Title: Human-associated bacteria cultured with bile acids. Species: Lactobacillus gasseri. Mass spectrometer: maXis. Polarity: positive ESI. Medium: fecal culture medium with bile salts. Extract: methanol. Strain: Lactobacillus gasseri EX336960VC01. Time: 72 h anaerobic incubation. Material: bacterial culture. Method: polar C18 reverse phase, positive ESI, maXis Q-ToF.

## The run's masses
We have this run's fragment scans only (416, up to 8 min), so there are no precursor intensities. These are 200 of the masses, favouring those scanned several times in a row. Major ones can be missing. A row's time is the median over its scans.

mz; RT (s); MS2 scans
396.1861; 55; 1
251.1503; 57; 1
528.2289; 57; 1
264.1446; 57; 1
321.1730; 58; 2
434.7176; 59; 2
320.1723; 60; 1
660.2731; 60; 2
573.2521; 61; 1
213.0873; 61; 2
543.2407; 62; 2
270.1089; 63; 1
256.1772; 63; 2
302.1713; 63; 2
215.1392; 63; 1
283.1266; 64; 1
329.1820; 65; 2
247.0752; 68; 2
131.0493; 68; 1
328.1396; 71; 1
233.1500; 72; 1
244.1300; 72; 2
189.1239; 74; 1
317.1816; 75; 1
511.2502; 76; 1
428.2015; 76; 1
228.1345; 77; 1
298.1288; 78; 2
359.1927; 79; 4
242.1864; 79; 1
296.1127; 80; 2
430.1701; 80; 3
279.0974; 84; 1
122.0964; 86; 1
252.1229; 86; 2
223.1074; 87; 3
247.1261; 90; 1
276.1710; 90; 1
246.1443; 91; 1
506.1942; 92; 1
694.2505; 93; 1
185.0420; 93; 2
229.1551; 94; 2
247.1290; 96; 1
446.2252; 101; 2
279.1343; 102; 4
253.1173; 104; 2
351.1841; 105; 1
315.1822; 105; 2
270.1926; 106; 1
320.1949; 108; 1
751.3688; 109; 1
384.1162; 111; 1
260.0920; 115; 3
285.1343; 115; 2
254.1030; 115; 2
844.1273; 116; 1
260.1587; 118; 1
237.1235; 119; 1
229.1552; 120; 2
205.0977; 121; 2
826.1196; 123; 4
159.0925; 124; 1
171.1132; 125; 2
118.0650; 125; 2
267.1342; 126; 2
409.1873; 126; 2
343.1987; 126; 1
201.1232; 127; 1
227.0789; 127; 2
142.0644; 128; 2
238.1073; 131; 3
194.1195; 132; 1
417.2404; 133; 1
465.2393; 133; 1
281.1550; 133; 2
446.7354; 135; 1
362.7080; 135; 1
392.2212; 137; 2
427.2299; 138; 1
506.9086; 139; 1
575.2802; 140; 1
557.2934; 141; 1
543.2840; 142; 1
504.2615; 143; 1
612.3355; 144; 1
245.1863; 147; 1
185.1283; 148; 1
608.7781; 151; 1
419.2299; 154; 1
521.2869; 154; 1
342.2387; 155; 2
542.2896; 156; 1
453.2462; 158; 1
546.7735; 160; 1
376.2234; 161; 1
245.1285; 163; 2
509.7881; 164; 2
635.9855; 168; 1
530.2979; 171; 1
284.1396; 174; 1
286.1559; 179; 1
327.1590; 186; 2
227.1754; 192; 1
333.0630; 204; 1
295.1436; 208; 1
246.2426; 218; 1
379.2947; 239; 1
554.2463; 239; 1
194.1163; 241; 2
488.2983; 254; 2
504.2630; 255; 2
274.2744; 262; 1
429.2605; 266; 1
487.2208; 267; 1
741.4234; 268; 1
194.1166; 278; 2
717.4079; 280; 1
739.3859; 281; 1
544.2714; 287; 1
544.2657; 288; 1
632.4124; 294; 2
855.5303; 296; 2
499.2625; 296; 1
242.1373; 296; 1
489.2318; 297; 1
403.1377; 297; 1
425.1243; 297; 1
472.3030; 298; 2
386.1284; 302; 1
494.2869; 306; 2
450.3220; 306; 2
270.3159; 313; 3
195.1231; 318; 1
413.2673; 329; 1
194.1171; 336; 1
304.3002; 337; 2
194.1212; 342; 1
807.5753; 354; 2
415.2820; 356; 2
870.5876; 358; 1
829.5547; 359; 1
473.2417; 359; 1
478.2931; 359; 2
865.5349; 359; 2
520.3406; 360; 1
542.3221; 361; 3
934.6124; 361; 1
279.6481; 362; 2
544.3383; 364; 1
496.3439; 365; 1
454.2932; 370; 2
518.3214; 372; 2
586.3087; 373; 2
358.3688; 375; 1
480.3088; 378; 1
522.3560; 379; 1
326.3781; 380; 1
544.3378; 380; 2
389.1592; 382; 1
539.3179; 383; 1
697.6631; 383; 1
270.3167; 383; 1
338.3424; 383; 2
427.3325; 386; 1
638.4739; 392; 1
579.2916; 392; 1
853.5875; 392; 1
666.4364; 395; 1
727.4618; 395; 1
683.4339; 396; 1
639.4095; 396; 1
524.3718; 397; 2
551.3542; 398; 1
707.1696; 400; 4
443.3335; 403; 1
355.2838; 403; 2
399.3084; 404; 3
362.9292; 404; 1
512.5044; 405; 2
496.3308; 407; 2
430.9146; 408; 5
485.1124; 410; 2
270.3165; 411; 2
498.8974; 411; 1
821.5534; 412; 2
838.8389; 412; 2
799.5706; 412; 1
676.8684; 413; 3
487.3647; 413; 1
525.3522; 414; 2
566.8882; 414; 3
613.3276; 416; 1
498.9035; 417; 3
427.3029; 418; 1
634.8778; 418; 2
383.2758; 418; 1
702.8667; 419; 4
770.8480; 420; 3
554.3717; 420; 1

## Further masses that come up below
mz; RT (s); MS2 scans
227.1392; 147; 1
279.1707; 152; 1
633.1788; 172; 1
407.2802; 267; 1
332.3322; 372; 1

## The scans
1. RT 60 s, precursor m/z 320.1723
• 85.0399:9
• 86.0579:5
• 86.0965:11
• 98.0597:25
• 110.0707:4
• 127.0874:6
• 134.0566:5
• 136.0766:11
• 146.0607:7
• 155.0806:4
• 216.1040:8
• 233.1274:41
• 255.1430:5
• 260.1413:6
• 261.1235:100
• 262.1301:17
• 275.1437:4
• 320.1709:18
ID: Tentatively N=C(N)NCCCC1NC(=O)C(Cc2ccc(O)cc2)NC1=O or a related isomer (C15H21N5O3, [M+H]+).
Peak assignments: 85.0399 C3H5N2O+ | 86.0965 C5H12N+ | 98.0597 C5H8NO+ | 110.0707 C5H8N3+ | 127.0874 C6H11N2O+ loss of C9H11N3O2 | 134.0566 C3H8N3O3+ loss of C12H14N2 | 136.0766 C8H10NO+ loss of C7H12N4O2 | 146.0607 C9H8NO+ loss of C6H14N4O2 | 260.1413 C14H18N3O2+ loss of CH4N2O | 261.1235 C14H17N2O3+ loss of CH5N3 | 262.1301 C12H16N5O2+ loss of C3H6O | 320.1709 C15H22N5O3+ precursor

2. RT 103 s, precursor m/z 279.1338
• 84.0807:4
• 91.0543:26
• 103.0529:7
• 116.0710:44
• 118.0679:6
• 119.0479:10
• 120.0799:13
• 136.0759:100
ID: Level 3: C14H18N2O4 | [M+H]+ | tyrosyl-proline or isomer | NC(Cc1ccc(O)cc1)C(=O)N1CCCC1C(=O)O. Belongs to Organic acids and derivatives > Carboxylic acids and derivatives.
Peak assignments: 84.0807 C5H10N+ loss of C9H9NO4 | 91.0543 C7H7+ loss of C7H12N2O4 | 116.0710 C5H10NO2+ loss of C9H9NO2 | 136.0759 C8H10NO+ loss of C6H9NO3

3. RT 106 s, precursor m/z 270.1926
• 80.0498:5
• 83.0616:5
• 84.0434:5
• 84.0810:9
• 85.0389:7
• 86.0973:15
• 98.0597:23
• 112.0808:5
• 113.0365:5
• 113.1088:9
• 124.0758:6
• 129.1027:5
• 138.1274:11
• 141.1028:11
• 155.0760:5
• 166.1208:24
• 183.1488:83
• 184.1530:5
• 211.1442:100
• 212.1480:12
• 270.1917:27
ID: Tentatively cyclo(L-Leu-Arg), CC(C)CC1NC(=O)C(CCCNC(=N)N)NC1=O or a related isomer (C12H23N5O2, [M+H]+). Likely class: Carboxylic acids and derivatives.
Peak assignments: 80.0498 C5H6N+ loss of C7H18N4O2 | 84.0810 C5H10N+ loss of C7H14N4O2 | 85.0389 C3H5N2O+ loss of C9H19N3O | 86.0973 C5H12N+ loss of C7H12N4O2 | 98.0597 C5H8NO+ loss of C7H16N4O | 124.0758 C7H10NO+ loss of C5H14N4O | 129.1027 C6H13N2O+ loss of C6H11N3O | 138.1274 C9H16N+ loss of C3H8N4O2 | 141.1028 C7H13N2O+ loss of C5H11N3O | 166.1208 C8H14N4+• | 183.1488 C10H19N2O+ loss of C2H5N3O | 211.1442 C11H19N2O2+ loss of CH5N3 | 270.1917 C12H24N5O2+ precursor
Possible structures for C12H23N5O2 [M+H]+ (probability): cyclo(L-Leu-Arg), CC(C)CC1NC(=O)C(CCCNC(=N)N)NC1=O (44%) | CCC(C)C1NC(=O)C(CCCNC(=N)N)NC1=O (in silico) (7%) | not listed (49%)

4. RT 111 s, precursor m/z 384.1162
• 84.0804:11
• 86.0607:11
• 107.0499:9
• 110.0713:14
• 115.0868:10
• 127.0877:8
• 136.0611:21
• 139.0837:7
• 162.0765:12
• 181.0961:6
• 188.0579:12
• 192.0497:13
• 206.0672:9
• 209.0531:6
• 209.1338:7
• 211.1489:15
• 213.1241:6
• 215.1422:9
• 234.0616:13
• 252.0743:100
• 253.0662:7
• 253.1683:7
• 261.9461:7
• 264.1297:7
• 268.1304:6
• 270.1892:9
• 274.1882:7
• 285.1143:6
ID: [M+H]+ of C14H17N5O8, probably S-N6-succinyladenosine, O=C(O)CC(Nc1ncnc2c1ncn2C1OC(CO)C(O)C1O)C(=O)O. Likely class: Purine nucleosides.
Peak assignments: 84.0804 C5H10N+ | 86.0607 C4H8NO+ | 107.0499 C7H7O+ | 110.0713 C5H8N3+ | 115.0868 C5H11N2O+ | 127.0877 C6H11N2O+ | 162.0765 C6H12NO4+ | 192.0497 C6H10NO6+ loss of C8H8N4O2 | 253.0662 C7H13N2O8+ loss of C7H5N3 | 268.1304 C12H18N3O4+ loss of C2N2O4
Possible structures for C14H17N5O8 [M+H]+ (probability): S-N6-succinyladenosine, O=C(O)CC(Nc1ncnc2c1ncn2C1OC(CO)C(O)C1O)C(=O)O (72%) | not listed (28%)

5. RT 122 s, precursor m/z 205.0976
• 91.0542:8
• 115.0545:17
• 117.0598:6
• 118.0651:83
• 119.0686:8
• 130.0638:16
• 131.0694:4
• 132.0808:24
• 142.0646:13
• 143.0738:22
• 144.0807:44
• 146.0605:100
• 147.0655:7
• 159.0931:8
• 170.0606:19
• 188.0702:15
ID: [M+H]+, C11H12N2O2, NC(Cc1c[nH]c2ccccc12)C(=O)O, Tryptophan [level 2]. (Indoles and derivatives).
Peak assignments: 91.0542 C7H7+ loss of C4H6N2O2 | 115.0545 C9H7+ loss of C2H6N2O2 | 118.0651 C8H8N+ loss of C3H5NO2 | 132.0808 C9H10N+ loss of C2H3NO2 | 142.0646 C10H8N+ loss of CH5NO2 | 143.0738 C10H9N+• | 144.0807 C10H10N+ loss of CH3NO2 | 146.0605 C9H8NO+ loss of C2H5NO | 170.0606 C11H8NO+ loss of H2O + NH3 | 188.0702 C11H10NO2+ loss of NH3

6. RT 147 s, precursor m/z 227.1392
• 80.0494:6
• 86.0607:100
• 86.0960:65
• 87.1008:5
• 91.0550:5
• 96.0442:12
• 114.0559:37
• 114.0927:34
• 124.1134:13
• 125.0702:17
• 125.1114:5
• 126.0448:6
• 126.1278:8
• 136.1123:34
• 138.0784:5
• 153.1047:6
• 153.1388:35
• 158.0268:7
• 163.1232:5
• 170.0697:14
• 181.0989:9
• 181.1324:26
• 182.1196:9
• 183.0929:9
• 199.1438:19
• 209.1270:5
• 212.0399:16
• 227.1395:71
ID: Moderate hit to cyclo(L-Leu-L-4-Hyp), CC(C)CC1NC(=O)C2CC(O)CN2C1=O; C11H18N2O3 as [M+H]+. The formula is firmer than the structure. Belongs to Carboxylic acids and derivatives.
Peak assignments: 80.0494 C5H6N+ loss of C6H13NO3 | 86.0607 C4H8NO+ loss of C7H11NO2 | 86.0960 C5H12N+ loss of C6H7NO3 | 114.0559 C5H8NO2+ loss of C6H11NO | 136.1123 C9H14N+ loss of C2H5NO3 | 153.1388 C9H17N2+ loss of C2H2O3 | 170.0697 C7H10N2O3+• | 199.1438 C10H19N2O2+ loss of CO | 227.1395 C11H19N2O3+ precursor

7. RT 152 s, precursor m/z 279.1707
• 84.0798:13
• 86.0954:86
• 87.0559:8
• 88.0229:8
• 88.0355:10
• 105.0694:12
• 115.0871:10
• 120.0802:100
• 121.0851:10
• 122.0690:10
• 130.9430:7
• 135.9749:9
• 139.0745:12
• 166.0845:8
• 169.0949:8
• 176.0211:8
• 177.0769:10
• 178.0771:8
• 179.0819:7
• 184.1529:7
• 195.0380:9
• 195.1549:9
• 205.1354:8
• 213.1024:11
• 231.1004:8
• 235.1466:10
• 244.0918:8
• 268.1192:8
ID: Tentatively H-Ile-Phe, CCC(C)C(N)C(=O)NC(Cc1ccccc1)C(=O)O or a related isomer (C15H22N2O3, [M+H]+).

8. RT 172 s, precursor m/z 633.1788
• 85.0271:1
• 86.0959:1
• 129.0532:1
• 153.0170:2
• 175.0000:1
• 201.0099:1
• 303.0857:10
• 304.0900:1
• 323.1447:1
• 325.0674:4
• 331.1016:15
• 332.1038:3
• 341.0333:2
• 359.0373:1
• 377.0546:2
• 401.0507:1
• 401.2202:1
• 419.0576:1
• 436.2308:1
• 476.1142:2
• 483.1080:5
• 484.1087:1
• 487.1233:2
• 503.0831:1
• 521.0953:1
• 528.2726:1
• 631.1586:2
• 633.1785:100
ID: [M+Na]+ of C28H34O15; probably Hesperidin, COc1ccc(C2CC(=O)c3c(O)cc(OC4OC(COC5OC(C)C(O)C(O)C5O)C(O)C(O)C4O)cc3O2)cc1O or a near isomer. Likely class: Flavonoids.
Peak assignments: 85.0271 C2H6NaO2+ | 129.0532 C4H10NaO3+ | 153.0170 C5H6NaO4+ | 175.0000 C7H4NaO4+ | 323.1447 C24H19O+ | 325.0674 C16H14NaO6+ | 341.0333 C8H14NaO13+ | 359.0373 C15H12NaO9+ | 419.0576 C17H16NaO11+ | 503.0831 C21H20NaO13+ loss of C7H14O2 | 521.0953 C23H21O14+ | 633.1785 C28H34NaO15+ precursor
Possible structures for C28H34O15 [M+Na]+ (probability): Hesperidin, COc1ccc(C2CC(=O)c3c(O)cc(OC4OC(COC5OC(C)C(O)C(O)C5O)C(O)C(O)C4O)cc3O2)cc1O (30%) | Neohesperidin, COc1ccc(C2CC(=O)c3c(O)cc(OC4OC(CO)C(O)C(O)C4OC4OC(C)C(O)C(O)C4O)cc3O2)cc1O (10%) | COc1cc(C2CC(=O)c3c(O)cc(OC4OC(CO)C(O)C(O)C4OC4OC(C)C(O)C(O)C4O)cc3O2)ccc1O (4%) | not listed (56%)

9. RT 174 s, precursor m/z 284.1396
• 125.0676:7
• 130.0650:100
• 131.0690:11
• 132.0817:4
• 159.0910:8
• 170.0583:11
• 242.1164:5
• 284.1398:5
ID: cyclo(L-Trp-L-Pro), C16H17N3O2, [M+H]+, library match (level 2). SMILES C1CCN2C(=O)C(Cc3c[nH]c4ccccc34)NC(=O)C12. (Carboxylic acids and derivatives).
Peak assignments: 130.0650 C9H8N+ indolylmethyl (quinolinium) | 132.0817 C9H10N+ loss of C7H8N2O2 | 159.0910 C10H11N2+ tryptophan immonium | 284.1398 C16H18N3O2+ precursor

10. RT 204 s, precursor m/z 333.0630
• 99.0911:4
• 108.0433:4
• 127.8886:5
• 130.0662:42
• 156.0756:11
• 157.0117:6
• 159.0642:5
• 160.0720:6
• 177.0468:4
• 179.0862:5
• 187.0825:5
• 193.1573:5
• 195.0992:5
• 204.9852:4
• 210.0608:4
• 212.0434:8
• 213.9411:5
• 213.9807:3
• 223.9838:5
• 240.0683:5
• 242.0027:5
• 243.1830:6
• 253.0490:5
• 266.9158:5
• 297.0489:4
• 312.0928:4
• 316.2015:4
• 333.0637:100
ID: [M+Na]+ of C12H14N4O4S; probably Sulfadimethoxine, COc1cc(NS(=O)(=O)c2ccc(N)cc2)nc(OC)n1 or a near isomer. Another ion of the same compound would help confirm this.
Peak assignments: 99.0911 C5H11N2+ | 108.0433 C4H4N4+• | 130.0662 C9H8N+ | 159.0642 C6H8N4Na+ loss of C6H6O4S | 160.0720 C5H10N3O3+ loss of C7H4NNaOS | 177.0468 C7H10N2NaS+ loss of C5H4N2O4 | 187.0825 C6H11N4O3+ loss of C6H3NaOS | 212.0434 C9H7N3NaO2+ loss of C3H7NO2S | 240.0683 C11H14NO3S+ loss of CN3NaO | 253.0490 C8H12N3NaO3S+• | 333.0637 C12H14N4NaO4S+ precursor

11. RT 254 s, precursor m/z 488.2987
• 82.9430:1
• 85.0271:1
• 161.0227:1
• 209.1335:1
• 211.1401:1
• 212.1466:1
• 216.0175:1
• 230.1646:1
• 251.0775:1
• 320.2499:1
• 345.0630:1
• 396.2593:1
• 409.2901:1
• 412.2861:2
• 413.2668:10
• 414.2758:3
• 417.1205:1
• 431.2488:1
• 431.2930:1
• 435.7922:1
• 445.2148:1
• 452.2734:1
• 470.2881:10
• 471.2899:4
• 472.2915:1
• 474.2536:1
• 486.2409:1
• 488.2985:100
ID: [M+Na]+ of C26H43NO6; probably glycocholic acid, CC(CCC(=O)NCC(=O)O)C1CCC2C3C(O)CC4CC(O)CCC4(C)C3CC(O)C12C or a near isomer. Likely class: Steroids and steroid derivatives.
Peak assignments: 161.0227 C9H5O3+ | 209.1335 C16H17+ | 412.2861 C26H38NO3+ | 413.2668 C24H38NaO4+ loss of C2H5NO2 | 470.2881 C26H41NNaO5+ loss of H2O | 488.2985 C26H43NNaO6+ precursor
Possible structures for C26H43NO6 [M+Na]+ (probability): glycocholic acid, CC(CCC(=O)NCC(=O)O)C1CCC2C3C(O)CC4CC(O)CCC4(C)C3CC(O)C12C (37%) | CC(CCC(=O)NCC(=O)O)C1CCC2C3CC(O)C4CC(O)CCC4(C)C3CC(O)C12C (11%) | CC(CCC(=O)NCC(=O)O)C1CCC2C3(O)CCC4CC(O)CCC4(C)C3CC(O)C12C (5%) | not listed (47%)

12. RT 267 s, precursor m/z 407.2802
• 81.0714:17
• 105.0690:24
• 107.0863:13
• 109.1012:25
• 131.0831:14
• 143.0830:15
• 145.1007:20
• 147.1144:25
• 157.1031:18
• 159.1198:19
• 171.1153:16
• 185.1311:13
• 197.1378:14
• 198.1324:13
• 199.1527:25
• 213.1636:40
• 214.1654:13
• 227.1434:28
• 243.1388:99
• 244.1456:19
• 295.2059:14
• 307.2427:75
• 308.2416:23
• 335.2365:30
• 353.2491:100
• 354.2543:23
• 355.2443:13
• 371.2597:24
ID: [M+H]+ of C24H38O5, probably 3-alpha-7-beta-12-keto, CC(CCC(=O)O)C1CCC2C3C(O)CC4CC(O)CCC4(C)C3CC(=O)C12C.

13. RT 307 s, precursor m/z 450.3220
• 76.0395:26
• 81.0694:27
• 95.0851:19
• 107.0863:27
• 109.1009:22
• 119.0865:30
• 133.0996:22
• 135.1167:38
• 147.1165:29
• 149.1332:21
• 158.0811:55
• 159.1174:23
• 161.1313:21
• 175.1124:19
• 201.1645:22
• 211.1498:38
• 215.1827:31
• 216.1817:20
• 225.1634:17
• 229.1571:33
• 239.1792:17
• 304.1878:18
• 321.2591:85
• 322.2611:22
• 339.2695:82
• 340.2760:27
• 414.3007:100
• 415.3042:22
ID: Level 3: C26H43NO5 | [M+H]+ | Glycoursodeoxycholic acid or isomer | CC(CCC(=O)NCC(=O)O)C1CCC2C3C(O)CC4CC(O)CCC4(C)C3CCC12C Alternative with the same formula: glycodeoxycholic acid (CC(CCC(=O)NCC(=O)O)C1CCC2C3CCC4CC(O)CCC4(C)C3CC(O)C12C). Compound class: Steroids and steroid derivatives.
Peak assignments: 76.0395 C2H6NO2+ | 81.0694 C6H9+ | 95.0851 C7H11+ | 107.0863 C8H11+ | 109.1009 C8H13+ | 119.0865 C9H11+ | 135.1167 C10H15+ | 147.1165 C11H15+ | 149.1332 C11H17+ | 158.0811 C7H12NO3+ | 159.1174 C12H15+ | 201.1645 C15H21+ | 225.1634 C17H21+ | 239.1792 C18H23+ | 321.2591 C24H33+ | 339.2695 C24H35O+ | 414.3007 C26H40NO3+ loss of 2 H2O

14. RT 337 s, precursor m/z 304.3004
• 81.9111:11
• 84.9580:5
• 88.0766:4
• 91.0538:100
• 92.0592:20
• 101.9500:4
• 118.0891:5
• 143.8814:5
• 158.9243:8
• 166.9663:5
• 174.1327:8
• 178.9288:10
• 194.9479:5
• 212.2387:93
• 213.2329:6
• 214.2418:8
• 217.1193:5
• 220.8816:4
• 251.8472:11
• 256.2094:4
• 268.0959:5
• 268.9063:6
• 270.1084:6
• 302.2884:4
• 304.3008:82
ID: [M]+ of C21H38N; probably Benzododecinium, CCCCCCCCCCCC[N+](C)(C)Cc1ccccc1 or a near isomer. Likely class: Benzene and substituted derivatives. A better scan would help confirm this.
Peak assignments: 91.0538 C7H7+ | 212.2387 C14H30N+ loss of C7H8 | 304.3008 C21H38N+ precursor

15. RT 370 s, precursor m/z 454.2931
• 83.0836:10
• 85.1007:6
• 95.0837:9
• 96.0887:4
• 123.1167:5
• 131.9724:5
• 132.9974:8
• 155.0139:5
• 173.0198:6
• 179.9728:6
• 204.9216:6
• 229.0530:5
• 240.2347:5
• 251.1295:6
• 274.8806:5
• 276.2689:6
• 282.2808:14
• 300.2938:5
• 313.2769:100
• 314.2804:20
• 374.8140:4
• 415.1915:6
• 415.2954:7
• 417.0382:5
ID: [M+H]+ of LPE 16:0, C21H44NO7P (rule-based lipid annotation).
Peak assignments: 85.1007 C6H13+ | 123.1167 C9H15+ | 276.2689 C19H34N+ | 282.2808 C18H36NO+ loss of C3H9O6P

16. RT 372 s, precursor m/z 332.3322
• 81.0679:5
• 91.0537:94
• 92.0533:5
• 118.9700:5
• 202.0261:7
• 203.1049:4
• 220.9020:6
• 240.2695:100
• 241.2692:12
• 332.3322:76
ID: Benzyl-dimethyl-tetradecylammonium, CCCCCCCCCCCCCC[N+](C)(C)Cc1ccccc1 or a close isomer (C23H42N, [M]+). Likely class: Benzene and substituted derivatives.
Peak assignments: 91.0537 C7H7+ | 240.2695 C16H34N+ loss of C7H8 | 332.3322 C23H42N+ precursor

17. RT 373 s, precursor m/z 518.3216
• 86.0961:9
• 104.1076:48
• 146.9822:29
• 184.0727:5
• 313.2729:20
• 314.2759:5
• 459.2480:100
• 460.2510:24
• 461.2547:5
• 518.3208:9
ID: C24H50NO7P, seen as [M+Na]+: LPC 16:0. Branching and the place of the chain on the backbone are not determined. (lysophosphatidylcholine).
Peak assignments: 86.0961 C5H12N+ | 104.1076 C5H14NO+ | 146.9822 C2H5NaO4P+ | 313.2729 C19H37O3+ | 459.2480 C21H41NaO7P+ loss of C3H9N | 518.3208 C24H50NNaO7P+ precursor

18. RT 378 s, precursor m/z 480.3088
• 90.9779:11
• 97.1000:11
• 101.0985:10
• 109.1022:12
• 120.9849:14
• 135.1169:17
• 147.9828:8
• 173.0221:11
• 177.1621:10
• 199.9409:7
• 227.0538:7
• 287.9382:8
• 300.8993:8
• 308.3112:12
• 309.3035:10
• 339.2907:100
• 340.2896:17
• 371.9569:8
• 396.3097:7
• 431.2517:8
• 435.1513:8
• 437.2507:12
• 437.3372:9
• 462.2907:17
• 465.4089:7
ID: LPE 18:1, C23H46NO7P, [M+H]+; lysophosphatidylethanolamine by its class-specific fragments.
Peak assignments: 109.1022 C8H13+ | 135.1169 C10H15+ | 173.0221 C3H10O6P+ | 339.2907 C21H39O3+ loss of C2H8NO4P | 396.3097 C23H42NO4+

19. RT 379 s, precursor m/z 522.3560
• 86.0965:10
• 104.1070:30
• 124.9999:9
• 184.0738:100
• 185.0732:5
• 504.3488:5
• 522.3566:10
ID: LPC 18:1, C26H52NO7P, [M+H]+; lysophosphatidylcholine by its class-specific fragments. The chain is known only by its carbons and double bonds.
Peak assignments: 86.0965 C5H12N+ | 104.1070 C5H14NO+ | 124.9999 C2H6O4P+ | 184.0738 C5H15NO4P+ | 522.3566 C26H53NO7P+ precursor

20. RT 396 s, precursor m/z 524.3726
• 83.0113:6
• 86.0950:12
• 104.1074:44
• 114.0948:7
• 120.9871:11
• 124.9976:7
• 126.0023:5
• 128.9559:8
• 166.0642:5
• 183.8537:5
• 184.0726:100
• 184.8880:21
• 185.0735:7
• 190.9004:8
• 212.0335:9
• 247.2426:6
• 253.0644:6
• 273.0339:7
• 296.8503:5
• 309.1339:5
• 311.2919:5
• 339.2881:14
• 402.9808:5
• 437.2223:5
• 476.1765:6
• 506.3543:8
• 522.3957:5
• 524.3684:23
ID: lysophosphatidylcholine; LPC 18:0; C26H54NO7P; [M+H]+.
Peak assignments: 104.1074 C5H14NO+ | 184.0726 C5H15NO4P+ | 247.2426 C18H31+ | 339.2881 C21H39O3+ | 524.3684 C26H55NO7P+ precursor

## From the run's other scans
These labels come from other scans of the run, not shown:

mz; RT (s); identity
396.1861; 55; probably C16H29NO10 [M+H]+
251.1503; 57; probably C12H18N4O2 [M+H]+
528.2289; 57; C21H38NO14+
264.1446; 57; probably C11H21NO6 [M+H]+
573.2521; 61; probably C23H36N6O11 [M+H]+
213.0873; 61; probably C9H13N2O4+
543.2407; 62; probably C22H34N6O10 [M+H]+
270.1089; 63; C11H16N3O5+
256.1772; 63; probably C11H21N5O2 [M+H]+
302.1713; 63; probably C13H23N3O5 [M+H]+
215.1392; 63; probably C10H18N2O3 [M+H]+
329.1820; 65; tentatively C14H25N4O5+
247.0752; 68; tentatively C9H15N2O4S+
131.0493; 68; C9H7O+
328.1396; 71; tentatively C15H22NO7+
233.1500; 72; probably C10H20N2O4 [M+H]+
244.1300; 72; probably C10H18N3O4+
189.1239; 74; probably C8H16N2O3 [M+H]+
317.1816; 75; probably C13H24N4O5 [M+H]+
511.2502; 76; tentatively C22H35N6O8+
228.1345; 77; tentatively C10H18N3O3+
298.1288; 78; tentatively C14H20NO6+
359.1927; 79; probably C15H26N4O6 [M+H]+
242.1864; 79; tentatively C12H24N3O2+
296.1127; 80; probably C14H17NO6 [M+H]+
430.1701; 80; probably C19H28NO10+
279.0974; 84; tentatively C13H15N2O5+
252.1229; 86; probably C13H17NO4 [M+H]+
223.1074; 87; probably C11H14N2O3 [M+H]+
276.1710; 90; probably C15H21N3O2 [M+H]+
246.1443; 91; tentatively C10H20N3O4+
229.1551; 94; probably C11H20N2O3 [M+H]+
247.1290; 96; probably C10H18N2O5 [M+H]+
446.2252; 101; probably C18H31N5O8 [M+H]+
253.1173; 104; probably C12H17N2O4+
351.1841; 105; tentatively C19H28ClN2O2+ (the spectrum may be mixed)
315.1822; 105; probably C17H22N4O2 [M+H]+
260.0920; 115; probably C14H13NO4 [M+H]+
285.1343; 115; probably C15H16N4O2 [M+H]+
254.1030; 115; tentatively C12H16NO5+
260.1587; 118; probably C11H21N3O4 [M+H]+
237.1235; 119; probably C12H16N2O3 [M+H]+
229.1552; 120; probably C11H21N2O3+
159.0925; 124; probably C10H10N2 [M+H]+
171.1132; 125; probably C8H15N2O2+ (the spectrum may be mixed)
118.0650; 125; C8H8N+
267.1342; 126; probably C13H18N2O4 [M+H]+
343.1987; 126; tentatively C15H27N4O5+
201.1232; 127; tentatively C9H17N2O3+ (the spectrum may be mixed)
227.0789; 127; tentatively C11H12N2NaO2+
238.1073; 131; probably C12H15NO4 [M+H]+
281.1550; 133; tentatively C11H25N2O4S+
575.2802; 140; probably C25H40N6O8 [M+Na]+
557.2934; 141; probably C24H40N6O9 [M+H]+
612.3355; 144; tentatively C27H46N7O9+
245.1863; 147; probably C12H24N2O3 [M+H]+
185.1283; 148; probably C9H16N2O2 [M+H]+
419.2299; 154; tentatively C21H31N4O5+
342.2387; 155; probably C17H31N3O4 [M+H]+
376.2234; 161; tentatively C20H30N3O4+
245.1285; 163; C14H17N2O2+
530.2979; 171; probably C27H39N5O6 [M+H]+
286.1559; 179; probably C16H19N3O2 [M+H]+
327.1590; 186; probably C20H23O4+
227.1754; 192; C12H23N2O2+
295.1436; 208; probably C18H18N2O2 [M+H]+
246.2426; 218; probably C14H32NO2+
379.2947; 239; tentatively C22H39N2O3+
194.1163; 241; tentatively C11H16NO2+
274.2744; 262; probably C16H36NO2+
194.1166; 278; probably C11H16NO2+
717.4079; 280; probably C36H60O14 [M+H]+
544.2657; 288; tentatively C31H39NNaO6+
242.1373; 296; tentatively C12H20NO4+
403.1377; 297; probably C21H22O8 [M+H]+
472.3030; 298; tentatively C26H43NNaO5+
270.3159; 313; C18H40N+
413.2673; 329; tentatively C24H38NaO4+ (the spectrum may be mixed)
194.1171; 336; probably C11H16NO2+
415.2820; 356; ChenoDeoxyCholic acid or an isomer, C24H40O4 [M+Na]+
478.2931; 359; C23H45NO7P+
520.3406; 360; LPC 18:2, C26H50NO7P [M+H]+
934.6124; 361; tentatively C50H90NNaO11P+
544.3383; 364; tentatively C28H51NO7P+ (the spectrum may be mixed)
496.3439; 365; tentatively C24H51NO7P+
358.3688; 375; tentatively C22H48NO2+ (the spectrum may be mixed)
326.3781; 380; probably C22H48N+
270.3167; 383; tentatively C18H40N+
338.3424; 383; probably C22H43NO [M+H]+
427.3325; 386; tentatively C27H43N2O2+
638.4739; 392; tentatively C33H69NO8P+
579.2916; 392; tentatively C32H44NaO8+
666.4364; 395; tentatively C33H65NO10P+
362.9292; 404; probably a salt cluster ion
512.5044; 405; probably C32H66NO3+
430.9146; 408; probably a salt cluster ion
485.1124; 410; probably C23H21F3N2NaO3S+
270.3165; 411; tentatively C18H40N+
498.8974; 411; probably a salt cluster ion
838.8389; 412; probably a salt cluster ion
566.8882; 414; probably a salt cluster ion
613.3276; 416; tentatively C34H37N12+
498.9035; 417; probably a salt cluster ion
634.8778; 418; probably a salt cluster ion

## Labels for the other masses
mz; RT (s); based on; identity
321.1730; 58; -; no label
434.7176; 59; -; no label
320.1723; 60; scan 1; tentatively N=C(N)NCCCC1NC(=O)C(Cc2ccc(O)cc2)NC1=O or an isomer, C15H21N5O3 [M+H]+
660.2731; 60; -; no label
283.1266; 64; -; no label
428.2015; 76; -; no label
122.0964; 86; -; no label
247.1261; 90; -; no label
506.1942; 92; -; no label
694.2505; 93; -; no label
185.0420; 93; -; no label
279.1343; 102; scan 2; tentatively tyrosyl-proline or an isomer, C14H18N2O4 [M+H]+
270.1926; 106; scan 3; tentatively cyclo(L-Leu-Arg) or an isomer, C12H23N5O2 [M+H]+
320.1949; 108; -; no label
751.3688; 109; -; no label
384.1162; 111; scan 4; likely S-N6-succinyladenosine, C14H17N5O8 [M+H]+
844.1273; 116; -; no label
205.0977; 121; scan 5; putatively Tryptophan, C11H12N2O2 [M+H]+
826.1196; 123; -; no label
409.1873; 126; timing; probably [2M+H]+ of the molecule that gives 205.0977 (putatively Tryptophan)
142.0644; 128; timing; probably [M+H-NH3]+ of the molecule that gives 159.0925 (C10H10N2)
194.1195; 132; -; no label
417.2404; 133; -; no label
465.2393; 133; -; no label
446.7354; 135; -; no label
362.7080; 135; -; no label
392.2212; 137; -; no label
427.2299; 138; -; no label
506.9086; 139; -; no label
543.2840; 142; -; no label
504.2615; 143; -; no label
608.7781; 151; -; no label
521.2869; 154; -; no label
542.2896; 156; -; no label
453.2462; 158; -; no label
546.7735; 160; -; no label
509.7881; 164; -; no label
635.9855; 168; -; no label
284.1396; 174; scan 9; putatively cyclo(L-Trp-L-Pro), C16H17N3O2 [M+H]+
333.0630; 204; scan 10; likely Sulfadimethoxine or an isomer, C12H14N4O4S [M+Na]+, often an added standard
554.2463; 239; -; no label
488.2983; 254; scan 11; likely glycocholic acid or an isomer, C26H43NO6 [M+Na]+
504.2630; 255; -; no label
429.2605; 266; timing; probably [M+Na]+ of the molecule that gives 407.2802 (likely 3-alpha-7-beta-12-keto)
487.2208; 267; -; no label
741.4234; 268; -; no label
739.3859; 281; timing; probably [M+Na]+ of the molecule that gives 717.4079 (C36H60O14)
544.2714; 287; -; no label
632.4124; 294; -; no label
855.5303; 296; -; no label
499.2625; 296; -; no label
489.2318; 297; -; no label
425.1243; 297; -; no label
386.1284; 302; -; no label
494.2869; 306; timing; probably [M+2Na-H]+ of the molecule that gives 450.3220 (tentatively Glycoursodeoxycholic acid or an isomer)
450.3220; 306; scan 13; tentatively Glycoursodeoxycholic acid or an isomer, C26H43NO5 [M+H]+
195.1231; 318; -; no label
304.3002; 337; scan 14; likely Benzododecinium or an isomer, C21H38N [M]+, usually a lab contaminant
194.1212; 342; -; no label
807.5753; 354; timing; probably [2M+Na]+ of the molecule that gives 415.2820 (ChenoDeoxyCholic acid or an isomer)
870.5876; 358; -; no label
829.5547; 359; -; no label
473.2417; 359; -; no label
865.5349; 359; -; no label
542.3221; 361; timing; probably [M+Na]+ of the molecule that gives 520.3406 (LPC 18:2)
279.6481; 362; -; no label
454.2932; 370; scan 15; LPE 16:0, C21H44NO7P [M+H]+
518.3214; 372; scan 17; putatively LPC 16:0, C24H50NO7P [M+Na]+
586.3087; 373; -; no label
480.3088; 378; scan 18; LPE 18:1, C23H46NO7P [M+H]+
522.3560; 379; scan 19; LPC 18:1, C26H52NO7P [M+H]+
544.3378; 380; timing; probably [M+Na]+ of the molecule that gives 522.3560 (LPC 18:1)
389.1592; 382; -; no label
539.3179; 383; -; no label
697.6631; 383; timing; probably [2M+Na]+ of the molecule that gives 338.3424 (C22H43NO)
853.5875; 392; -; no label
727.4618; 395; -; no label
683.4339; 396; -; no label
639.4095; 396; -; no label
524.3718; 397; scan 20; LPC 18:0, C26H54NO7P [M+H]+
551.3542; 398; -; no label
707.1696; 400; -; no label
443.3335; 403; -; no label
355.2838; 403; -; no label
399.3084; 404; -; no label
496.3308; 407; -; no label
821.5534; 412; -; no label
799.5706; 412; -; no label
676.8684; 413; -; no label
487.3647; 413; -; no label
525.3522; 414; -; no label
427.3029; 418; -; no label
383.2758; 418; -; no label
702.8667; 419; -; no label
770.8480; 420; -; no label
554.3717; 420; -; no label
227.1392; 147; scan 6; tentatively cyclo(L-Leu-L-4-Hyp) or an isomer, C11H18N2O3 [M+H]+
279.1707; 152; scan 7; tentatively H-Ile-Phe or an isomer, C15H22N2O3 [M+H]+
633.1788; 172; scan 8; likely Hesperidin or an isomer, C28H34O15 [M+Na]+
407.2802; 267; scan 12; likely 3-alpha-7-beta-12-keto, C24H38O5 [M+H]+
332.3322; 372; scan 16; Benzyl-dimethyl-tetradecylammonium or an isomer, C23H42N [M]+, usually a lab contaminant

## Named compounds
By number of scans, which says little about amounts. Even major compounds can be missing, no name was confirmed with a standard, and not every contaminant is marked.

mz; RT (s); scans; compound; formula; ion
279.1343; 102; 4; tentatively tyrosyl-proline or an isomer; C14H18N2O4; [M+H]+
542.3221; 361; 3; LPC 18:2; C26H50NO7P; probably [M+Na]+
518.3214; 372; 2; putatively LPC 16:0; C24H50NO7P; [M+Na]+
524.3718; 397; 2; LPC 18:0; C26H54NO7P; [M+H]+
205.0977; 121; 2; putatively Tryptophan; C11H12N2O2; [M+H]+
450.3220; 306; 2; tentatively Glycoursodeoxycholic acid or an isomer; C26H43NO5; [M+H]+
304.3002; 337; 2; likely Benzododecinium or an isomer, usually a lab contaminant; C21H38N; [M]+
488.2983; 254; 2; likely glycocholic acid or an isomer; C26H43NO6; [M+Na]+
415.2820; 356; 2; ChenoDeoxyCholic acid or an isomer; C24H40O4; [M+Na]+
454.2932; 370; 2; LPE 16:0; C21H44NO7P; [M+H]+
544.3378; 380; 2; LPC 18:1; C26H52NO7P; probably [M+Na]+
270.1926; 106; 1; tentatively cyclo(L-Leu-Arg) or an isomer; C12H23N5O2; [M+H]+
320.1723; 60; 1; tentatively N=C(N)NCCCC1NC(=O)C(Cc2ccc(O)cc2)NC1=O or an isomer; C15H21N5O3; [M+H]+
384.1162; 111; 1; likely S-N6-succinyladenosine; C14H17N5O8; [M+H]+
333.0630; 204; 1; likely Sulfadimethoxine or an isomer, often an added standard; C12H14N4O4S; [M+Na]+
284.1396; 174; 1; putatively cyclo(L-Trp-L-Pro); C16H17N3O2; [M+H]+
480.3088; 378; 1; LPE 18:1; C23H46NO7P; [M+H]+
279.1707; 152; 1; tentatively H-Ile-Phe or an isomer; C15H22N2O3; [M+H]+
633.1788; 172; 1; likely Hesperidin or an isomer; C28H34O15; [M+Na]+
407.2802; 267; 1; likely 3-alpha-7-beta-12-keto; C24H38O5; [M+H]+
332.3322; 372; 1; Benzyl-dimethyl-tetradecylammonium or an isomer, usually a lab contaminant; C23H42N; [M]+
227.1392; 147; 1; tentatively cyclo(L-Leu-L-4-Hyp) or an isomer; C11H18N2O3; [M+H]+